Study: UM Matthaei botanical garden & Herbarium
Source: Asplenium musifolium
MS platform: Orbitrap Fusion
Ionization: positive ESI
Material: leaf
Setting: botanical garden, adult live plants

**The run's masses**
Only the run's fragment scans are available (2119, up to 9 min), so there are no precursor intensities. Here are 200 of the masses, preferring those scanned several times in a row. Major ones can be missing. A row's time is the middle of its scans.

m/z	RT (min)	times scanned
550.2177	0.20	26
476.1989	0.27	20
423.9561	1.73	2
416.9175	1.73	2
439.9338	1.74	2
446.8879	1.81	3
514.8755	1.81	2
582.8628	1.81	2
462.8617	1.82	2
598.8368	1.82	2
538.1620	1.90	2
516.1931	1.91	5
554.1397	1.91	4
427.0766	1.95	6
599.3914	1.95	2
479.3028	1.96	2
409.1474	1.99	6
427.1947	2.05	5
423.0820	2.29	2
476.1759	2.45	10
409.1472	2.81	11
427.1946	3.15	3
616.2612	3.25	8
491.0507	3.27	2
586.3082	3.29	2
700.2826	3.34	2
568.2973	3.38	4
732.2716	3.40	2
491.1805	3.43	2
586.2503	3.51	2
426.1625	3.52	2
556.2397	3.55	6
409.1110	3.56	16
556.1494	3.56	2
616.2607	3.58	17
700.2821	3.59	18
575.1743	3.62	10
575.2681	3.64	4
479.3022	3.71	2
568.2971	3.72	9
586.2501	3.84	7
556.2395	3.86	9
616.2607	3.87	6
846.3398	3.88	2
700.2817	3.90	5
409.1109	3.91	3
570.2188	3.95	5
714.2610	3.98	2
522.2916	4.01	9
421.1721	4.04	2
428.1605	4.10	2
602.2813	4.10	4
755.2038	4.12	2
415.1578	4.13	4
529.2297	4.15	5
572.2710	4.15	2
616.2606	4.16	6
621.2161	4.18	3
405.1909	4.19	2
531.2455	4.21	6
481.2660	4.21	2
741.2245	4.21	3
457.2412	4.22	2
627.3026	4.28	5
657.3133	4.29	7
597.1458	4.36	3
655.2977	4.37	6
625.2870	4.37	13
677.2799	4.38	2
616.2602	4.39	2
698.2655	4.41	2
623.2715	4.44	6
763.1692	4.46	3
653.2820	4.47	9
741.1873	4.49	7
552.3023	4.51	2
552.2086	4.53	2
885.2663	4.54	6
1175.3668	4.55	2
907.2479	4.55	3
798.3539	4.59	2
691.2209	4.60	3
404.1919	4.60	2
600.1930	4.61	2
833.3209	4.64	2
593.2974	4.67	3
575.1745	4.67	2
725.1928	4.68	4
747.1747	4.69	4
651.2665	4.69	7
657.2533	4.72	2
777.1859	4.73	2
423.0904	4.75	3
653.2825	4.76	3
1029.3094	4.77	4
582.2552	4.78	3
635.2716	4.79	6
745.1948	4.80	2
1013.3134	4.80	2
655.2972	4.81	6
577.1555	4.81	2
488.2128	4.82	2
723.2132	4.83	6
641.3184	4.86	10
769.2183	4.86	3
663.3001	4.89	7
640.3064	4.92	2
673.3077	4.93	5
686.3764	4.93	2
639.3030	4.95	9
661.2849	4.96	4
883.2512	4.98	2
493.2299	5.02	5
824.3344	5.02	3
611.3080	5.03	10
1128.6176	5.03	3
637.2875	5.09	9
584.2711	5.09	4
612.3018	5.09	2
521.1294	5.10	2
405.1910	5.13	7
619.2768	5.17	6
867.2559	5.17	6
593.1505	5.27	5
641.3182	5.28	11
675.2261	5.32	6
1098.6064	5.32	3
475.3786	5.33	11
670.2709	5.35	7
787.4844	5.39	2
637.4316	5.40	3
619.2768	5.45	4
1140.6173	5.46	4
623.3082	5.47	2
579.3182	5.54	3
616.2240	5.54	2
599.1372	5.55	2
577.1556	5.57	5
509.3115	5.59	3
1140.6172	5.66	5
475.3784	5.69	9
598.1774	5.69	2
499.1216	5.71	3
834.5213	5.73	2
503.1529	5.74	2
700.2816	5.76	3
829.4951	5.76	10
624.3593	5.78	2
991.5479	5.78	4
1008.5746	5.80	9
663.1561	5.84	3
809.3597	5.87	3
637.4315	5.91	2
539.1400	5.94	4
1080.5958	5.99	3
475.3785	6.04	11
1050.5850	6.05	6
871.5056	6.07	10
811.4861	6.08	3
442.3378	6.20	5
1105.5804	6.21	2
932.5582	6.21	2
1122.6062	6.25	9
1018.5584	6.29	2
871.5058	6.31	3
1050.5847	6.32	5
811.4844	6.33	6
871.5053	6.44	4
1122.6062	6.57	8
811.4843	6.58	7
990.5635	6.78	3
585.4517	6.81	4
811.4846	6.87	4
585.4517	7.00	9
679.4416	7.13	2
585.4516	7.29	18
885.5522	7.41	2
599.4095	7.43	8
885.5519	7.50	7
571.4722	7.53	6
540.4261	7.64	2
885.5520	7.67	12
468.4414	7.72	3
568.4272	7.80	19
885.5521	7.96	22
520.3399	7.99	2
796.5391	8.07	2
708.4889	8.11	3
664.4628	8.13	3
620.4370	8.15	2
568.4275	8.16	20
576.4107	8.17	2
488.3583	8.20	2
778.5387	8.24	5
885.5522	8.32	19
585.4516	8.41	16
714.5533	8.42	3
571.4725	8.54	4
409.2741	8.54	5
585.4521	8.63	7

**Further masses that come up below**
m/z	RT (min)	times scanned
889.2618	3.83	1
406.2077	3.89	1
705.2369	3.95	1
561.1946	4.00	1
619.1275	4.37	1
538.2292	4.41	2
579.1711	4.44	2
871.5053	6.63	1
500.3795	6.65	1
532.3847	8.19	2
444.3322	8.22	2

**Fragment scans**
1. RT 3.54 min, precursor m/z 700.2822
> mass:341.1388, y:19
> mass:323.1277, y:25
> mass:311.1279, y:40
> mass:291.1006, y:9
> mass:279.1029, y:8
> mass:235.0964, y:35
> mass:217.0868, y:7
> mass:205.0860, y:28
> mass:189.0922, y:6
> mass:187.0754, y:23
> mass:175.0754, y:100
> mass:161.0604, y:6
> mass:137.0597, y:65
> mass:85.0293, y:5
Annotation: C32H42O16, seen as [M+NH4]+. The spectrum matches Pinoresinol diglucoside, c1(OC2OC(CO)C(O)C(O)C2O)ccc(C2OCC3C(c4ccc(OC5OC(CO)C(O)C(O)C5O)c(OC)c4)OCC23)cc1OC (MSI level 2). Regioisomers cannot be ruled out by MS2.
Peak formulas, by exact mass:
- 85.0293 C4H5O2+
- 137.0597 C8H9O2+
- 175.0754 C11H11O2+
- 187.0754 C12H11O2+
- 189.0922 C12H13O2+
- 205.0860 C12H13O3+
- 217.0868 C13H13O3+
- 235.0964 C13H15O4+
- 311.1279 C19H19O4+
- 323.1277 C20H19O4+
- 341.1388 C20H21O5+

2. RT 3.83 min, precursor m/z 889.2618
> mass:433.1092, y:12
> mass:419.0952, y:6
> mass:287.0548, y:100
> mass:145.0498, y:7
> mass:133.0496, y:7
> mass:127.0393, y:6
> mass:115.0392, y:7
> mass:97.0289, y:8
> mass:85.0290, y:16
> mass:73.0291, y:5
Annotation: Tentatively CC1OC(OCC2OC(Oc3c(-c4ccc(O)cc4)oc4cc(OC5OC(CO)C(O)C(O)C5O)cc(O)c4c3=O)C(OC3OCC(O)C(O)C3O)C(O)C2O)C(O)C(O)C1O or a related isomer (C38H48O24, [M+H]+).
Peak formulas, by exact mass:
- 73.0291 C3H5O2+
- 85.0290 C4H5O2+
- 97.0289 C5H5O2+
- 115.0392 C5H7O3+
- 127.0393 C6H7O3+
- 133.0496 C5H9O4+
- 145.0498 C6H9O4+
- 287.0548 C15H11O6+

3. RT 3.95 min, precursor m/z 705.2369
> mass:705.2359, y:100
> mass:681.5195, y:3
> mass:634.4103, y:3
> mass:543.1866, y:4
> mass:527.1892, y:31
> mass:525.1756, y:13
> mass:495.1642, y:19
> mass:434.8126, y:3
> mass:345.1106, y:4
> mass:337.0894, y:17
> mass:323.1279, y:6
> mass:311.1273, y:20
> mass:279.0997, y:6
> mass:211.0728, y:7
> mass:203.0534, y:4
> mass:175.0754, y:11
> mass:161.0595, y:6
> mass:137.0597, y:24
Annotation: Tentatively COc1cc(C2Oc3c(OC)cc(C=CCOC4OC(CO)C(O)C(O)C4O)cc3C2CO)ccc1OC1OC(CO)C(O)C(O)C1O or a related isomer (C32H42O16, [M+Na]+).
Ranked candidates for C32H42O16 [M+Na]+:
- 18% COc1cc(C2Oc3c(OC)cc(C=CCOC4OC(CO)C(O)C(O)C4O)cc3C2CO)ccc1OC1OC(CO)C(O)C(O)C1O
- 5% COc1ccc(C2Oc3c(OC)cc(C=CCOC4OC(CO)C(O)C(O)C4O)cc3C2CO)cc1OC1OC(CO)C(O)C(O)C1O
- 3% COc1cc(C2Oc3c(OC)cc(C=CCOC4OC(CO)C(O)C(O)C4O)cc3C2COC2OC(CO)C(O)C(O)C2O)ccc1O (in silico)
- 74% none of these
Peak formulas, by exact mass:
- 137.0597 C8H9O2+
- 161.0595 C10H9O2+
- 175.0754 C11H11O2+
- 203.0534 C6H12NaO6+
- 211.0728 C12H12NaO2+
- 279.0997 C16H16NaO3+
- 311.1273 C19H19O4+
- 323.1279 C20H19O4+
- 337.0894 C14H18NaO8+
- 345.1106 C20H18NaO4+
- 495.1642 C25H28NaO9+
- 527.1892 C26H32NaO10+
- 543.1866 C28H31O11+
- 705.2359 C32H42NaO16+ precursor

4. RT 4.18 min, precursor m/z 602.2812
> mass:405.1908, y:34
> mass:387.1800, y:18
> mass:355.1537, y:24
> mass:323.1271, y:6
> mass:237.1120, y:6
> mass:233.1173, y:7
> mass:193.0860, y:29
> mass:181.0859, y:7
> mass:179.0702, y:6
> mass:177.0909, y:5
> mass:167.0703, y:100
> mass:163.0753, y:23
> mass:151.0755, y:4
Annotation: Tentatively COc1cc(CC(CO)C(COC2OC(CO)C(O)C(O)C2O)Cc2cc(OC)c(O)c(OC)c2)cc(OC)c1O or a related isomer (C28H40O13, [M+NH4]+).
Ranked candidates for C28H40O13 [M+NH4]+:
- 23% COc1cc(CC(CO)C(COC2OC(CO)C(O)C(O)C2O)Cc2cc(OC)c(O)c(OC)c2)cc(OC)c1O
- 4% COCC(Cc1cc(OC)c(O)c(OC)c1)C(COC1OC(CO)C(O)C(O)C1O)Cc1cc(O)c(O)c(OC)c1
- 3% COc1cc(CC(CO)C(CO)Cc2cc(OC)c(OC3OC(CO)C(O)C(O)C3O)c(OC)c2)cc(OC)c1O
- 70% none of these
Peak formulas, by exact mass:
- 151.0755 C9H11O2+
- 163.0753 C10H11O2+
- 167.0703 C9H11O3+
- 177.0909 C11H13O2+
- 179.0702 C10H11O3+
- 181.0859 C10H13O3+
- 193.0860 C11H13O3+
- 233.1173 C14H17O3+
- 237.1120 C13H17O4+
- 323.1271 C20H19O4+
- 405.1908 C22H29O7+

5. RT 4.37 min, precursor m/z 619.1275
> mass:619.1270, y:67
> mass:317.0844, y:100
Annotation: Tentatively Quercetin 3-sambubioside, O=c1c(OC2OC(CO)C(O)C(O)C2OC2OCC(O)C(O)C2O)c(-c2ccc(O)c(O)c2)oc2cc(O)cc(O)c12 or a related isomer (C26H28O16, [M+Na]+). Likely class: Flavonoids.
Ranked candidates for C26H28O16 [M+Na]+:
- 29% Quercetin 3-sambubioside, O=c1c(OC2OC(CO)C(O)C(O)C2OC2OCC(O)C(O)C2O)c(-c2ccc(O)c(O)c2)oc2cc(O)cc(O)c12
- 5% Quercetin-3-O-vicianoside, O=c1c(OC2OC(COC3OCC(O)C(O)C3O)C(O)C(O)C2O)c(-c2ccc(O)c(O)c2)oc2cc(O)cc(O)c12
- 66% none of these
Peak formulas, by exact mass:
- 317.0844 C11H18NaO9+
- 619.1270 C26H28NaO16+ precursor

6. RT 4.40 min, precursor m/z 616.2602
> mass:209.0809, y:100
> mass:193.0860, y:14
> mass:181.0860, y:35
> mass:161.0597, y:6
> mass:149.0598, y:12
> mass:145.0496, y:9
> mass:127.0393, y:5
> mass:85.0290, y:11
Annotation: Tentatively COc1cc(C=CCO)cc(OC)c1OC(CO)C(O)c1cc(OC)c(OC2OC(CO)C(O)C(O)C2O)c(OC)c1 or a related isomer (C28H38O14, [M+NH4]+).
Ranked candidates for C28H38O14 [M+NH4]+:
- 11% COc1cc(C=CCO)cc(OC)c1OC(CO)C(O)c1cc(OC)c(OC2OC(CO)C(O)C(O)C2O)c(OC)c1
- 9% COc1cc(C(O)C(COC2OC(CO)C(O)C(O)C2O)Oc2c(OC)cc(C=CCO)cc2OC)cc(OC)c1O
- 4% COc1cc(C(O)C(CO)Oc2c(OC)cc(C=CCOC3OC(CO)C(O)C(O)C3O)cc2OC)cc(OC)c1O
- 3% COc1cc(C(O)C(COC2C(O)OC(CO)C(O)C2O)Oc2c(OC)cc(C=CCO)cc2OC)cc(OC)c1O
- 73% none of these
Peak formulas, by exact mass:
- 85.0290 C4H5O2+
- 127.0393 C6H7O3+
- 145.0496 C6H9O4+
- 149.0598 C9H9O2+
- 161.0597 C10H9O2+
- 181.0860 C10H13O3+
- 193.0860 C11H13O3+
- 209.0809 C11H13O4+

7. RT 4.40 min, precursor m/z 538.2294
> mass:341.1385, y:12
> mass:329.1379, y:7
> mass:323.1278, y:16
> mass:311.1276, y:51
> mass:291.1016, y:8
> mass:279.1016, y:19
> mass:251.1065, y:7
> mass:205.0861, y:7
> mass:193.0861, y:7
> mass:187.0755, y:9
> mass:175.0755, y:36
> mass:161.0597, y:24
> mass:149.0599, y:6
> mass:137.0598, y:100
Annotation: [M+NH4]+ of C26H32O11. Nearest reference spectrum Dehydrodiconiferyl alcohol 4-O-beta-D-glucopyranoside, COc1cc(C2Oc3c(OC)cc(C=CCO)cc3C2CO)ccc1OC1OC(CO)C(O)C(O)C1O; the fit is partial, so an isomer is as likely.
Peak formulas, by exact mass:
- 137.0598 C8H9O2+
- 149.0599 C9H9O2+
- 161.0597 C10H9O2+
- 175.0755 C11H11O2+
- 187.0755 C12H11O2+
- 193.0861 C11H13O3+
- 205.0861 C12H13O3+
- 251.1065 C17H15O2+
- 279.1016 C18H15O3+
- 291.1016 C19H15O3+
- 311.1276 C19H19O4+
- 329.1379 C19H21O5+
- 341.1385 C20H21O5+

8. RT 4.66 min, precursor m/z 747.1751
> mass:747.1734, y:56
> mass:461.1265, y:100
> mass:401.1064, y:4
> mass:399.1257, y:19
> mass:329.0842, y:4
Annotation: Tentatively CC(O)(CC(=O)O)CC(=O)OCC1OC(Oc2c(-c3ccc(O)cc3)oc3cc(O)cc(O)c3c2=O)C(OC2OCC(O)(CO)C2O)C(O)C1O or a related isomer (C32H36O19, [M+Na]+).
Ranked candidates for C32H36O19 [M+Na]+:
- 39% CC(O)(CC(=O)O)CC(=O)OCC1OC(Oc2c(-c3ccc(O)cc3)oc3cc(O)cc(O)c3c2=O)C(OC2OCC(O)(CO)C2O)C(O)C1O
- 61% none of these
Peak formulas, by exact mass:
- 329.0842 C12H18NaO9+
- 399.1257 C16H24NaO10+
- 401.1064 C15H22NaO11+
- 461.1265 C17H26NaO13+
- 747.1734 C32H36NaO19+ precursor

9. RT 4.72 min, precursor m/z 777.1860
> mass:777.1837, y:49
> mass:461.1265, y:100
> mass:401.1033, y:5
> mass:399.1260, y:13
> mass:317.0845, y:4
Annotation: Tentatively COc1cc(O)c2c(=O)c(OC3OC(COC(=O)CC(C)(O)CC(=O)O)C(O)C(O)C3OC3OCC(O)(CO)C3O)c(-c3ccc(O)c(O)c3)oc2c1 or a related isomer (C33H38O20, [M+Na]+).
Ranked candidates for C33H38O20 [M+Na]+:
- 21% COc1cc(O)c2c(=O)c(OC3OC(COC(=O)CC(C)(O)CC(=O)O)C(O)C(O)C3OC3OCC(O)(CO)C3O)c(-c3ccc(O)c(O)c3)oc2c1
- 79% none of these
Peak formulas, by exact mass:
- 317.0845 C11H18NaO9+
- 399.1260 C16H24NaO10+
- 401.1033 C24H17O6+
- 461.1265 C17H26NaO13+
- 777.1837 C33H38NaO20+ precursor

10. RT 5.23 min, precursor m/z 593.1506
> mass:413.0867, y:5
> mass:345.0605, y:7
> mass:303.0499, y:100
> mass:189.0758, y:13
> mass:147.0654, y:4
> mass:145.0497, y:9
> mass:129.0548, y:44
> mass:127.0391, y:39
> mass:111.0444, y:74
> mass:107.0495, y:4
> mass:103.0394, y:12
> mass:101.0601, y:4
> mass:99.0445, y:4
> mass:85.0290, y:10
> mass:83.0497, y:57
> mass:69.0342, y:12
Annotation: [M+H]+ of C27H28O15; probably CC1OC(Oc2c(-c3ccc(O)c(O)c3)oc3cc(O)cc(O)c3c2=O)C(O)C(O)C1OC(=O)CC(C)(O)CC(=O)O or a near isomer.
Ranked candidates for C27H28O15 [M+H]+:
- 18% CC1OC(Oc2c(-c3ccc(O)c(O)c3)oc3cc(O)cc(O)c3c2=O)C(O)C(O)C1OC(=O)CC(C)(O)CC(=O)O
- 82% none of these
Peak formulas, by exact mass:
- 69.0342 C4H5O+
- 83.0497 C5H7O+
- 85.0290 C4H5O2+
- 99.0445 C5H7O2+
- 101.0601 C5H9O2+
- 103.0394 C4H7O3+
- 107.0495 C7H7O+
- 111.0444 C6H7O2+
- 127.0391 C6H7O3+
- 129.0548 C6H9O3+
- 145.0497 C6H9O4+
- 147.0654 C6H11O4+
- 189.0758 C8H13O5+
- 303.0499 C15H11O7+
- 345.0605 C17H13O8+
- 413.0867 C21H17O9+

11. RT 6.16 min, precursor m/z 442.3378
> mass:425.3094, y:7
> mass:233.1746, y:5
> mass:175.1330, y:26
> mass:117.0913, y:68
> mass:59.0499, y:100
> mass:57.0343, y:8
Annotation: [M+NH4]+ of C21H44O8, probably PPG (7), CC(O)COC(C)COC(C)COC(C)COC(C)COC(C)COC(C)CO.
Ranked candidates for C21H44O8 [M+NH4]+:
- 86% PPG (7), CC(O)COC(C)COC(C)COC(C)COC(C)COC(C)COC(C)CO
- 3% CC(O)COCC(C)OCC(C)OCC(C)OCC(C)OCC(C)OCC(C)O
- 11% none of these
Peak formulas, by exact mass:
- 57.0343 C3H5O+
- 59.0499 C3H7O+
- 117.0913 C6H13O2+
- 175.1330 C9H19O3+
- 233.1746 C12H25O4+

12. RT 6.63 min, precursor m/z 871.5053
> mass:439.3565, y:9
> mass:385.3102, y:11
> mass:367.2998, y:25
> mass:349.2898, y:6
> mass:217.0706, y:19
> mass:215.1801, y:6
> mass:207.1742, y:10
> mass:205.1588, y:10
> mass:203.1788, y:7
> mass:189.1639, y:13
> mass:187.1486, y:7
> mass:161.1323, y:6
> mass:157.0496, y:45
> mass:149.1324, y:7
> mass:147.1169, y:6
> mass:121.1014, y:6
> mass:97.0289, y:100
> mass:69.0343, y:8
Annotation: Tentatively Agroastragaloside I, CC(=O)OC1C(O)COC(OC2CCC34CC35CCC3(C)C(C(C)CCC(O)C(C)(C)O)C(O)CC3(C)C5CC(OC3OC(CO)C(O)C(O)C3O)C4C2(C)C)C1OC(C)=O or a related isomer (C45H74O16, [M+H]+). Likely class: Steroids and steroid derivatives.
Peak formulas, by exact mass:
- 69.0343 C4H5O+
- 97.0289 C5H5O2+
- 121.1014 C9H13+
- 147.1169 C11H15+
- 149.1324 C11H17+
- 157.0496 C7H9O4+
- 161.1323 C12H17+
- 187.1486 C14H19+
- 189.1639 C14H21+
- 203.1788 C15H23+
- 205.1588 C14H21O+
- 207.1742 C14H23O+
- 215.1801 C16H23+
- 217.0706 C9H13O6+
- 349.2898 C26H37+
- 367.2998 C26H39O+
- 385.3102 C26H41O2+
- 439.3565 C30H47O2+

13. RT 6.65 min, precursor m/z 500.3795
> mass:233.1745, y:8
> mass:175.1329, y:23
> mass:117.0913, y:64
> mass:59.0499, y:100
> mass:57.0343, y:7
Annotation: [M+NH4]+ of C24H50O9, probably PPG (8), CC(O)COC(C)COC(C)COC(C)COC(C)COC(C)COC(C)COC(C)CO. Likely class: Organooxygen compounds.
Ranked candidates for C24H50O9 [M+NH4]+:
- 72% PPG (8), CC(O)COC(C)COC(C)COC(C)COC(C)COC(C)COC(C)COC(C)CO
- 6% CC(O)COC(C)COC(C)COC(C)COCC(C)OCC(C)OCC(C)OCC(C)O
- 22% none of these
Peak formulas, by exact mass:
- 57.0343 C3H5O+
- 59.0499 C3H7O+
- 117.0913 C6H13O2+
- 175.1329 C9H19O3+
- 233.1745 C12H25O4+

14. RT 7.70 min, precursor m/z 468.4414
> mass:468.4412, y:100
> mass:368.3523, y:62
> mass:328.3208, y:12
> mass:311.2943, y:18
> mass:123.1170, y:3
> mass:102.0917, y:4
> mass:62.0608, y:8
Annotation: [M+H]+ of C29H57NO3; probably CCCCCCCCCCCCCCCCCC(=O)OCCN1C(C)(C)CC(O)CC1(C)C or a near isomer. Likely class: Fatty Acyls.
Peak formulas, by exact mass:
- 62.0608 C2H8NO+
- 102.0917 C5H12NO+
- 123.1170 C9H15+
- 311.2943 C20H39O2+
- 328.3208 C20H42NO2+
- 368.3523 C23H46NO2+
- 468.4412 C29H58NO3+ precursor

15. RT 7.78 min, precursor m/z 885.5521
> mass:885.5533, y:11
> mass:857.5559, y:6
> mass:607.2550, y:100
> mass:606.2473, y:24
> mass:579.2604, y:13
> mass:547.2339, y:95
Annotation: Tentatively Pheophytin-b, C=Cc1c(C)c2cc3nc(c4c5[nH]c(cc6nc(cc1[nH]2)C(C=O)=C6CC)c(C)c5C(=O)C4C(=O)OC)C(CCC(=O)OCC=C(C)CCCC(C)CCCC(C)CCCC(C)C)C3C or a related isomer (C55H72N4O6, [M+H]+). Likely class: Tetrapyrroles and derivatives.
Peak formulas, by exact mass:
- 547.2339 C33H31N4O4+
- 579.2604 C34H35N4O5+
- 606.2473 C35H34N4O6+•
- 607.2550 C35H35N4O6+
- 857.5559 C54H73N4O5+ (CO lost)
- 885.5533 C55H73N4O6+ precursor

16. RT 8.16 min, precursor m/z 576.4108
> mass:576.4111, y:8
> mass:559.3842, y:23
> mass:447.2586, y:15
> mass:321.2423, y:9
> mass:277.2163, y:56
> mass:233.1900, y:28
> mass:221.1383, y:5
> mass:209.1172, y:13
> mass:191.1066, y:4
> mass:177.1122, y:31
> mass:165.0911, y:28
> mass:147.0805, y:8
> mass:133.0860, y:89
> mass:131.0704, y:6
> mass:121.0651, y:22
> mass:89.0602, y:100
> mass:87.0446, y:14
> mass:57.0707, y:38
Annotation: [M+NH4]+ of C30H54O9; best candidate, uncertain: Anapoe-X-114, CC(C)(C)CC(C)(C)c1ccc(OCCOCCOCCOCCOCCOCCOCCOCCO)cc1.
Ranked candidates for C30H54O9 [M+NH4]+:
- 54% Anapoe-X-114, CC(C)(C)CC(C)(C)c1ccc(OCCOCCOCCOCCOCCOCCOCCOCCO)cc1
- 11% CCCCCCCCc1ccc(OCCOCCOCCOCCOCCOCCOCCOCCO)cc1
- 35% none of these
Peak formulas, by exact mass:
- 57.0707 C4H9+
- 87.0446 C4H7O2+
- 89.0602 C4H9O2+
- 121.0651 C8H9O+
- 131.0704 C6H11O3+
- 133.0860 C6H13O3+
- 147.0805 C10H11O+
- 165.0911 C10H13O2+
- 177.1122 C8H17O4+
- 191.1066 C12H15O2+
- 209.1172 C12H17O3+
- 221.1383 C10H21O5+
- 233.1900 C16H25O+
- 277.2163 C18H29O2+
- 447.2586 C22H39O9+
- 559.3842 C30H55O9+ (NH3 lost)
- 576.4111 C30H58NO9+ precursor

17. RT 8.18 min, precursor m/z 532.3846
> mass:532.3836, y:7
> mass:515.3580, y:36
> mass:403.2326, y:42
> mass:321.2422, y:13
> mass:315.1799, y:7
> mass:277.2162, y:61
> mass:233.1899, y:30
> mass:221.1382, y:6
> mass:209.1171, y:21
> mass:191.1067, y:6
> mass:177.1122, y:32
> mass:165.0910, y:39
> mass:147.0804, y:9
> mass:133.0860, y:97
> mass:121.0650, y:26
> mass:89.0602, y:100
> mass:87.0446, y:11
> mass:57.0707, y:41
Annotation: [M+NH4]+ of C28H50O8, probably CC(C)(C)CC(C)(C)c1ccc(OCCOCCOCCOCCOCCOCCOCCO)cc1.
Ranked candidates for C28H50O8 [M+NH4]+:
- 79% CC(C)(C)CC(C)(C)c1ccc(OCCOCCOCCOCCOCCOCCOCCO)cc1
- 21% none of these
Peak formulas, by exact mass:
- 57.0707 C4H9+ (*C(C)(C)C)
- 87.0446 C4H7O2+
- 121.0650 C8H9O+
- 147.0804 C10H11O+
- 165.0910 C10H13O2+
- 191.1067 C12H15O2+
- 209.1171 C12H17O3+
- 233.1899 C16H25O+ (*CCOc1ccc(C(C)(C)CC(C)(C)C)cc1)
- 277.2162 C18H29O2+ (*CCOCCOc1ccc(C(C)(C)CC(C)(C)C)cc1)
- 315.1799 C16H27O6+
- 403.2326 C20H35O8+ (*c1ccc(OCCOCCOCCOCCOCCOCCOCCO)cc1)
- 515.3580 C28H51O8+ (NH3 lost)
- 532.3836 C28H54NO8+ precursor

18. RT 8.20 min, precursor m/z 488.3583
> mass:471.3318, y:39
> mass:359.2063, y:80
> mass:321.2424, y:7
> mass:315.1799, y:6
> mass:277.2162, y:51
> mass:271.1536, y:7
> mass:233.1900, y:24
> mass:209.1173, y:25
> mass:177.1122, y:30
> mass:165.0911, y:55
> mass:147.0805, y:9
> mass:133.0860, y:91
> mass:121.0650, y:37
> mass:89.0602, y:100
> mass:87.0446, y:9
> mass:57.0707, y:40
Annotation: [M+NH4]+ of C26H46O7, probably CC(C)(C)CC(C)(C)c1ccc(OCCOCCOCCOCCOCCOCCO)cc1.
Ranked candidates for C26H46O7 [M+NH4]+:
- 78% CC(C)(C)CC(C)(C)c1ccc(OCCOCCOCCOCCOCCOCCO)cc1
- 22% none of these
Peak formulas, by exact mass:
- 57.0707 C4H9+ (*C(C)(C)C)
- 87.0446 C4H7O2+
- 121.0650 C8H9O+
- 147.0805 C10H11O+
- 165.0911 C10H13O2+
- 209.1173 C12H17O3+
- 233.1900 C16H25O+ (*CCOc1ccc(C(C)(C)CC(C)(C)C)cc1)
- 271.1536 C14H23O5+
- 315.1799 C16H27O6+
- 359.2063 C18H31O7+ (*c1ccc(OCCOCCOCCOCCOCCOCCO)cc1)
- 471.3318 C26H47O7+ (NH3 lost)

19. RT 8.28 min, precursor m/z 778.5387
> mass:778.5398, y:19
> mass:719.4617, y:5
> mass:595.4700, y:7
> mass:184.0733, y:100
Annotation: [M+H]+ of PC 36:6, C44H76NO8P.
Peak formulas, by exact mass:
- 184.0733 C5H15NO4P+
- 595.4700 C32H68O7P+
- 778.5398 C44H77NO8P+ precursor

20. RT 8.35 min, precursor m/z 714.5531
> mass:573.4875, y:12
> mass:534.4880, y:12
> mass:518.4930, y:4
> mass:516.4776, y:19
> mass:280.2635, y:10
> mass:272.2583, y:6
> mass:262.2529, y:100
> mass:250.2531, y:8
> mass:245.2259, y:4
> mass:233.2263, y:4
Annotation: Tentatively the lipid HexCer 34:2;O3 (C40H75NO9, [M+H]+).
Peak formulas, by exact mass:
- 233.2263 C17H29+
- 245.2259 C18H29+
- 250.2531 C17H32N+
- 262.2529 C18H32N+
- 272.2583 C16H34NO2+
- 280.2635 C18H34NO+
- 516.4776 C34H62NO2+
- 518.4930 C34H64NO2+
- 534.4880 C34H64NO3+
- 573.4875 C37H65O4+

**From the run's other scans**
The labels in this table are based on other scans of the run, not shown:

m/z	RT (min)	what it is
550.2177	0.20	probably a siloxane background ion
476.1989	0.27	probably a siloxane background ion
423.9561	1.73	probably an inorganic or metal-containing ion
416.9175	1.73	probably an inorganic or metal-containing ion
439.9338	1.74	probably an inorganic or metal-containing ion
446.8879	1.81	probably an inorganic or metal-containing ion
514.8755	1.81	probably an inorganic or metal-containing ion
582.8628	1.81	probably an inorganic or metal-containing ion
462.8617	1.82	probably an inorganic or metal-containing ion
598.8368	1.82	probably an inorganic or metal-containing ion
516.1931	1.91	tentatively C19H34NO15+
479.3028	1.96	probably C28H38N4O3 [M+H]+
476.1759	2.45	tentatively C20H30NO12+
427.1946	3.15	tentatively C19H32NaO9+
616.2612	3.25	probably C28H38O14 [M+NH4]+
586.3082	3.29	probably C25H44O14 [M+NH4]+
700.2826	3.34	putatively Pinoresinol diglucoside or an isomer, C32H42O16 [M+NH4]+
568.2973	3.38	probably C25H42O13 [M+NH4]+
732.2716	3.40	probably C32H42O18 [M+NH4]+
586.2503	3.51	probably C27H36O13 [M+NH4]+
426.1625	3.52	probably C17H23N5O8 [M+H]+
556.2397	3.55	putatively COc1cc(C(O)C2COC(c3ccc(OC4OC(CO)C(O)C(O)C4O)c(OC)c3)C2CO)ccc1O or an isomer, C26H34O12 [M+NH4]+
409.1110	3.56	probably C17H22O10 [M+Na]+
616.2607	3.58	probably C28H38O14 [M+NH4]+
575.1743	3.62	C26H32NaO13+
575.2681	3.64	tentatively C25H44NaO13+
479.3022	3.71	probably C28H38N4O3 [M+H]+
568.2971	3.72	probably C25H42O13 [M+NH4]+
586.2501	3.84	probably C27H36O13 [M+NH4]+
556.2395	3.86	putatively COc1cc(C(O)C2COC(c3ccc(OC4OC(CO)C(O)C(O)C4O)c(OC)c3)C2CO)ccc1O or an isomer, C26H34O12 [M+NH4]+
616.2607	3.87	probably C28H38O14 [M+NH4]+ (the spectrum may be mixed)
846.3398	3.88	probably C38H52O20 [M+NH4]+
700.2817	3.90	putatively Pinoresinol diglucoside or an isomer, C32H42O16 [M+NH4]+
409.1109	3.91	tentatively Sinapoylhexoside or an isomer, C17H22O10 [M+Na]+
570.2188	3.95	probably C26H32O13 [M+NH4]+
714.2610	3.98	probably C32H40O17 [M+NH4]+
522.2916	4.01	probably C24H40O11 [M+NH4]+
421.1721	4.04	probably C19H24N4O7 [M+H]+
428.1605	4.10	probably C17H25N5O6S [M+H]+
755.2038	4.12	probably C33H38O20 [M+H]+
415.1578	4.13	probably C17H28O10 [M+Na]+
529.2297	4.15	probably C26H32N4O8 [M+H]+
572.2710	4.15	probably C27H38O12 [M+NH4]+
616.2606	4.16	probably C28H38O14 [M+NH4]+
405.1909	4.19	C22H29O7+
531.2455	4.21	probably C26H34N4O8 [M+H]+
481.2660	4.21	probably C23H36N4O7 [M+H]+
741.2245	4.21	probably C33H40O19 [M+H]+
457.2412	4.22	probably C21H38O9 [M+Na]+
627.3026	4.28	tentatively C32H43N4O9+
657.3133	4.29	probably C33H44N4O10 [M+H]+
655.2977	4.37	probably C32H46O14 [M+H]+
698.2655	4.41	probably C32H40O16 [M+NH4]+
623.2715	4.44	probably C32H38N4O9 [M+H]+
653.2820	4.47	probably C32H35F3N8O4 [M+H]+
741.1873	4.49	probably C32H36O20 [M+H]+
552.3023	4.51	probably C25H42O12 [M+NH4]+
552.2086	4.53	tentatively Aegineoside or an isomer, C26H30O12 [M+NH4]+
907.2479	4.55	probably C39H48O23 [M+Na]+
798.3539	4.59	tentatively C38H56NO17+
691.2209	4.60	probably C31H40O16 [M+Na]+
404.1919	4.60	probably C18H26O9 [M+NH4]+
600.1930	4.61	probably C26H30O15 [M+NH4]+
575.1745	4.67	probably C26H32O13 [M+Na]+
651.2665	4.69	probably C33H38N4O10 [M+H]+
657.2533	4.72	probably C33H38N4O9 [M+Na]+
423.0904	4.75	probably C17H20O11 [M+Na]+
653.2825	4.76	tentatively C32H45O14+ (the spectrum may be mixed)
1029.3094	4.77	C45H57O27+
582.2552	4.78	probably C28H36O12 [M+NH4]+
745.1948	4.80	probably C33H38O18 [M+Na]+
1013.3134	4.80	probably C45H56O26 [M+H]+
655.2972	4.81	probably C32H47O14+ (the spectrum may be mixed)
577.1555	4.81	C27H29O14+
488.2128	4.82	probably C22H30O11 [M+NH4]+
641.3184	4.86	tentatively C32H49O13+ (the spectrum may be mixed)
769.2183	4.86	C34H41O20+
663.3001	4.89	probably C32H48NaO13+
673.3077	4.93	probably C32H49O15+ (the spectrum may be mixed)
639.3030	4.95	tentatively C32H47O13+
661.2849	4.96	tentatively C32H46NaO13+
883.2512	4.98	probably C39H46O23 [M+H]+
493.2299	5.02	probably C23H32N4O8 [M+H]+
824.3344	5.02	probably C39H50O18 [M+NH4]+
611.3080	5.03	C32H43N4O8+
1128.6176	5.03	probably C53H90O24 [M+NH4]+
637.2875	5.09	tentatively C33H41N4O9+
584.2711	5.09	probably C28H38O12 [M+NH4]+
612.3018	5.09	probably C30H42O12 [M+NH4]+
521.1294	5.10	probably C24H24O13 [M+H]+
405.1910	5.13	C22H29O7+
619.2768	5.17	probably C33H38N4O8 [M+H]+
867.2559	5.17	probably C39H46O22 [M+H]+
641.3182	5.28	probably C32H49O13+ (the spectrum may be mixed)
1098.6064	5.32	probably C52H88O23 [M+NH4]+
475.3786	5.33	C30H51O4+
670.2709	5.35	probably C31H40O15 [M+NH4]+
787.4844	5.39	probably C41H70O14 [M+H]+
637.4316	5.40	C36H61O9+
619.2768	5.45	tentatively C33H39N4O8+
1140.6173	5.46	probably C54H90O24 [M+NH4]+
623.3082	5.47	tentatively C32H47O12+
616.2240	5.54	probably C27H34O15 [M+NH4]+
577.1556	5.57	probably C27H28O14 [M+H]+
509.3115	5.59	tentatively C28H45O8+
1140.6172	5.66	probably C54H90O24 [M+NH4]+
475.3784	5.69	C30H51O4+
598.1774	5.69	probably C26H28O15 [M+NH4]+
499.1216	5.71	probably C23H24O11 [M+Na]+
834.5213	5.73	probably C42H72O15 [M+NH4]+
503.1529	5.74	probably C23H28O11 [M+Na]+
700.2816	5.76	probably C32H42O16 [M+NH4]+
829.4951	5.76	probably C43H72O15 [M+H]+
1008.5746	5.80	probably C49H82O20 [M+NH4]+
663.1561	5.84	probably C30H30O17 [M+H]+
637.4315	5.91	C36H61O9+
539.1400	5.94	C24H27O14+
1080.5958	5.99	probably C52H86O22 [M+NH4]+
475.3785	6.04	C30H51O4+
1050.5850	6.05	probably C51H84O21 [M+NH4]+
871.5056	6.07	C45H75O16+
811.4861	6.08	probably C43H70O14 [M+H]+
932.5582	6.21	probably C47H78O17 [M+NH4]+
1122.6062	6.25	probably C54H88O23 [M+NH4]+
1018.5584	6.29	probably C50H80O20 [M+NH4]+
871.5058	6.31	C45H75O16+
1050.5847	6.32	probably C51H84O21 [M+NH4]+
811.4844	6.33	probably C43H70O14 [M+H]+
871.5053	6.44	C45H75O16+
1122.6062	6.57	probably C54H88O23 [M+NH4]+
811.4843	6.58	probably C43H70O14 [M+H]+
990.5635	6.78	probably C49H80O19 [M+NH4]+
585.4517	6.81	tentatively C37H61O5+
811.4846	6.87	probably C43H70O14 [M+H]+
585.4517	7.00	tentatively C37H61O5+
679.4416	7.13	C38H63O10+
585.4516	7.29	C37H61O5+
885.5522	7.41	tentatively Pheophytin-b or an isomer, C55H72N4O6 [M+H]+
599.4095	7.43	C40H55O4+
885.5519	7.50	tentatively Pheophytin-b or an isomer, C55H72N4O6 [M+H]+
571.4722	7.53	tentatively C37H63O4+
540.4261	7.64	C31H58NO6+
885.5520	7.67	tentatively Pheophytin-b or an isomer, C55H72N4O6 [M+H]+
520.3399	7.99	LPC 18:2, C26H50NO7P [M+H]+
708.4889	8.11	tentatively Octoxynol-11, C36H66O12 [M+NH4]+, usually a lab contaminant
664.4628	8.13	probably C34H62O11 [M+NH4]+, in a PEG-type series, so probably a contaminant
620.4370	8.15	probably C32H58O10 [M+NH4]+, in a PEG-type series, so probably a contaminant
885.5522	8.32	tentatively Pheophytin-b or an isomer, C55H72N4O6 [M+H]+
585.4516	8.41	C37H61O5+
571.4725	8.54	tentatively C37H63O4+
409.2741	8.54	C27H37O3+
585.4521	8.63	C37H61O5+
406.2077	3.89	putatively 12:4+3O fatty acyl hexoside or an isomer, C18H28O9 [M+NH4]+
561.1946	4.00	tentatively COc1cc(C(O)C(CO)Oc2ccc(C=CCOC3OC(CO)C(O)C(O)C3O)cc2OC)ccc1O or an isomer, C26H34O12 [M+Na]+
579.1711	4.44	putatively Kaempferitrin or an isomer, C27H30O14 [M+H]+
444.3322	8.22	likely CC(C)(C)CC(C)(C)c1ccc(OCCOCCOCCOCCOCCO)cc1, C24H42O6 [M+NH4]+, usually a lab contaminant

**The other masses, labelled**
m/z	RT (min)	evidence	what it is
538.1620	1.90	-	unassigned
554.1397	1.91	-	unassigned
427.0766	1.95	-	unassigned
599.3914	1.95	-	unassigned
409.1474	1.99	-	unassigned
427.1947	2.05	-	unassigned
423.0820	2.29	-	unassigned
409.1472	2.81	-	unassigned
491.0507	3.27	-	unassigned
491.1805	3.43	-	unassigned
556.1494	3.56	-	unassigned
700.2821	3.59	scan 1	putatively Pinoresinol diglucoside or an isomer, C32H42O16 [M+NH4]+
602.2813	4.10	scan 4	tentatively COc1cc(CC(CO)C(COC2OC(CO)C(O)C(O)C2O)Cc2cc(OC)c(O)c(OC)c2)cc(OC)c1O or an isomer, C28H40O13 [M+NH4]+
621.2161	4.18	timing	probably [M+Na]+ of the molecule that gives 616.2606 (C28H38O14)
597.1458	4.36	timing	probably [M+H]+ of the molecule that gives 619.1275 (tentatively Quercetin 3-sambubioside or an isomer)
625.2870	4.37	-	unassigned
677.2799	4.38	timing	probably [M+Na]+ of the molecule that gives 655.2977 (C32H46O14)
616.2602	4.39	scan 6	tentatively COc1cc(C=CCO)cc(OC)c1OC(CO)C(O)c1cc(OC)c(OC2OC(CO)C(O)C(O)C2O)c(OC)c1 or an isomer, C28H38O14 [M+NH4]+
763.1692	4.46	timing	probably [M+Na]+ of the molecule that gives 741.1873 (C32H36O20)
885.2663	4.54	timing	probably [M+H]+ of the molecule that gives 907.2479 (C39H48O23)
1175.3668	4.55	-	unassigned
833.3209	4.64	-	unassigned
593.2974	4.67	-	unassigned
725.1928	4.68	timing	probably [M+H]+ of the molecule that gives 747.1747 (C32H36O19)
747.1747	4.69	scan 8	tentatively CC(O)(CC(=O)O)CC(=O)OCC1OC(Oc2c(-c3ccc(O)cc3)oc3cc(O)cc(O)c3c2=O)C(OC2OCC(O)(CO)C2O)C(O)C1O or an isomer, C32H36O19 [M+Na]+
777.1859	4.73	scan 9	tentatively COc1cc(O)c2c(=O)c(OC3OC(COC(=O)CC(C)(O)CC(=O)O)C(O)C(O)C3OC3OCC(O)(CO)C3O)c(-c3ccc(O)c(O)c3)oc2c1 or an isomer, C33H38O20 [M+Na]+
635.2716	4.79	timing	probably [M+H]+ of the molecule that gives 657.2533 (C33H38N4O9)
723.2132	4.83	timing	probably [M+H]+ of the molecule that gives 745.1948 (C33H38O18)
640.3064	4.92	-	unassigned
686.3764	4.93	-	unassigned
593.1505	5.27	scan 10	likely CC1OC(Oc2c(-c3ccc(O)c(O)c3)oc3cc(O)cc(O)c3c2=O)C(O)C(O)C1OC(=O)CC(C)(O)CC(=O)O or an isomer, C27H28O15 [M+H]+
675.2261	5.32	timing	probably [M+Na]+ of the molecule that gives 670.2709 (C31H40O15)
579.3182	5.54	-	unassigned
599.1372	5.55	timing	probably [M+Na]+ of the molecule that gives 577.1556 (C27H28O14)
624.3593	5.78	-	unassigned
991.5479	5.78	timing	probably [M+H]+ of the molecule that gives 1008.5746 (C49H82O20)
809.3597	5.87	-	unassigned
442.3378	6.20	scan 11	likely PPG (7), C21H44O8 [M+NH4]+, usually a lab contaminant
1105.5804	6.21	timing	probably [M+H]+ of the molecule that gives 1122.6062 (C54H88O23)
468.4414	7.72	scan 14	likely CCCCCCCCCCCCCCCCCC(=O)OCCN1C(C)(C)CC(O)CC1(C)C or an isomer, C29H57NO3 [M+H]+, usually a lab contaminant
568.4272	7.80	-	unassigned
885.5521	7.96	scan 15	tentatively Pheophytin-b or an isomer, C55H72N4O6 [M+H]+
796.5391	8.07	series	likely a PEG-type polymer or detergent, one of a series with steps of C2H4O
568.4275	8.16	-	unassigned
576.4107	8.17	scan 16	tentatively Anapoe-X-114, C30H54O9 [M+NH4]+, usually a lab contaminant
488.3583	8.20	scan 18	likely CC(C)(C)CC(C)(C)c1ccc(OCCOCCOCCOCCOCCOCCO)cc1, C26H46O7 [M+NH4]+, usually a lab contaminant
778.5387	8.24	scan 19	PC 36:6, C44H76NO8P [M+H]+
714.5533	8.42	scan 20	tentatively HexCer 34:2;O3, C40H75NO9 [M+H]+
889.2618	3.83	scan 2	tentatively CC1OC(OCC2OC(Oc3c(-c4ccc(O)cc4)oc4cc(OC5OC(CO)C(O)C(O)C5O)cc(O)c4c3=O)C(OC3OCC(O)C(O)C3O)C(O)C2O)C(O)C(O)C1O or an isomer, C38H48O24 [M+H]+
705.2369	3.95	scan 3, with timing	tentatively COc1cc(C2Oc3c(OC)cc(C=CCOC4OC(CO)C(O)C(O)C4O)cc3C2CO)ccc1OC1OC(CO)C(O)C(O)C1O or an isomer, C32H42O16 [M+Na]+, though it may just be [M+Na]+ of the molecule that gives 700.2817 (putatively Pinoresinol diglucoside or an isomer)
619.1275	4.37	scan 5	tentatively Quercetin 3-sambubioside or an isomer, C26H28O16 [M+Na]+
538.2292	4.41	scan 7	tentatively Dehydrodiconiferyl alcohol 4-O-beta-D-glucopyranoside or an isomer, C26H32O11 [M+NH4]+
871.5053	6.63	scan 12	tentatively Agroastragaloside I or an isomer, C45H74O16 [M+H]+
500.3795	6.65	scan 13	likely PPG (8), C24H50O9 [M+NH4]+, usually a lab contaminant
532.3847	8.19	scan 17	likely CC(C)(C)CC(C)(C)c1ccc(OCCOCCOCCOCCOCCOCCOCCO)cc1, C28H50O8 [M+NH4]+, usually a lab contaminant

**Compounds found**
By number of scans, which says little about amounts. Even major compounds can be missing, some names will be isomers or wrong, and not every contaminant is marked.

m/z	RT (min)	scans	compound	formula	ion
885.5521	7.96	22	tentatively Pheophytin-b or an isomer	C55H72N4O6	[M+H]+
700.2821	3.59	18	putatively Pinoresinol diglucoside or an isomer	C32H42O16	[M+NH4]+
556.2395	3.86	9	putatively COc1cc(C(O)C2COC(c3ccc(OC4OC(CO)C(O)C(O)C4O)c(OC)c3)C2CO)ccc1O or an isomer	C26H34O12	[M+NH4]+
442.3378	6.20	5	likely PPG (7), usually a lab contaminant	C21H44O8	[M+NH4]+
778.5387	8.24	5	PC 36:6	C44H76NO8P	[M+H]+
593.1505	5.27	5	likely CC1OC(Oc2c(-c3ccc(O)c(O)c3)oc3cc(O)cc(O)c3c2=O)C(O)C(O)C1OC(=O)CC(C)(O)CC(=O)O or an isomer	C27H28O15	[M+H]+
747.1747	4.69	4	tentatively CC(O)(CC(=O)O)CC(=O)OCC1OC(Oc2c(-c3ccc(O)cc3)oc3cc(O)cc(O)c3c2=O)C(OC2OCC(O)(CO)C2O)C(O)C1O or an isomer	C32H36O19	[M+Na]+
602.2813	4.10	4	tentatively COc1cc(CC(CO)C(COC2OC(CO)C(O)C(O)C2O)Cc2cc(OC)c(O)c(OC)c2)cc(OC)c1O or an isomer	C28H40O13	[M+NH4]+
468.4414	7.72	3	likely CCCCCCCCCCCCCCCCCC(=O)OCCN1C(C)(C)CC(O)CC1(C)C or an isomer, usually a lab contaminant	C29H57NO3	[M+H]+
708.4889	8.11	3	tentatively Octoxynol-11, usually a lab contaminant	C36H66O12	[M+NH4]+
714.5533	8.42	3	tentatively HexCer 34:2;O3	C40H75NO9	[M+H]+
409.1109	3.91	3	tentatively Sinapoylhexoside or an isomer	C17H22O10	[M+Na]+
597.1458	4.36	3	tentatively Quercetin 3-sambubioside or an isomer	C26H28O16	probably [M+H]+
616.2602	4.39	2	tentatively COc1cc(C=CCO)cc(OC)c1OC(CO)C(O)c1cc(OC)c(OC2OC(CO)C(O)C(O)C2O)c(OC)c1 or an isomer	C28H38O14	[M+NH4]+
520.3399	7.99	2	LPC 18:2	C26H50NO7P	[M+H]+
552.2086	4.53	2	tentatively Aegineoside or an isomer	C26H30O12	[M+NH4]+
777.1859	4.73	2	tentatively COc1cc(O)c2c(=O)c(OC3OC(COC(=O)CC(C)(O)CC(=O)O)C(O)C(O)C3OC3OCC(O)(CO)C3O)c(-c3ccc(O)c(O)c3)oc2c1 or an isomer	C33H38O20	[M+Na]+
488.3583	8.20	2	likely CC(C)(C)CC(C)(C)c1ccc(OCCOCCOCCOCCOCCOCCO)cc1, usually a lab contaminant	C26H46O7	[M+NH4]+
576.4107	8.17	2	tentatively Anapoe-X-114, usually a lab contaminant	C30H54O9	[M+NH4]+
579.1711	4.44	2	putatively Kaempferitrin or an isomer	C27H30O14	[M+H]+
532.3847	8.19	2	likely CC(C)(C)CC(C)(C)c1ccc(OCCOCCOCCOCCOCCOCCOCCO)cc1, usually a lab contaminant	C28H50O8	[M+NH4]+
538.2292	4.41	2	tentatively Dehydrodiconiferyl alcohol 4-O-beta-D-glucopyranoside or an isomer	C26H32O11	[M+NH4]+
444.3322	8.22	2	likely CC(C)(C)CC(C)(C)c1ccc(OCCOCCOCCOCCOCCO)cc1, usually a lab contaminant	C24H42O6	[M+NH4]+
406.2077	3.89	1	putatively 12:4+3O fatty acyl hexoside or an isomer	C18H28O9	[M+NH4]+
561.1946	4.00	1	tentatively COc1cc(C(O)C(CO)Oc2ccc(C=CCOC3OC(CO)C(O)C(O)C3O)cc2OC)ccc1O or an isomer	C26H34O12	[M+Na]+
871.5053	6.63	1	tentatively Agroastragaloside I or an isomer	C45H74O16	[M+H]+
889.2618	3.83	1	tentatively CC1OC(OCC2OC(Oc3c(-c4ccc(O)cc4)oc4cc(OC5OC(CO)C(O)C(O)C5O)cc(O)c4c3=O)C(OC3OCC(O)C(O)C3O)C(O)C2O)C(O)C(O)C1O or an isomer	C38H48O24	[M+H]+
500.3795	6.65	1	likely PPG (8), usually a lab contaminant	C24H50O9	[M+NH4]+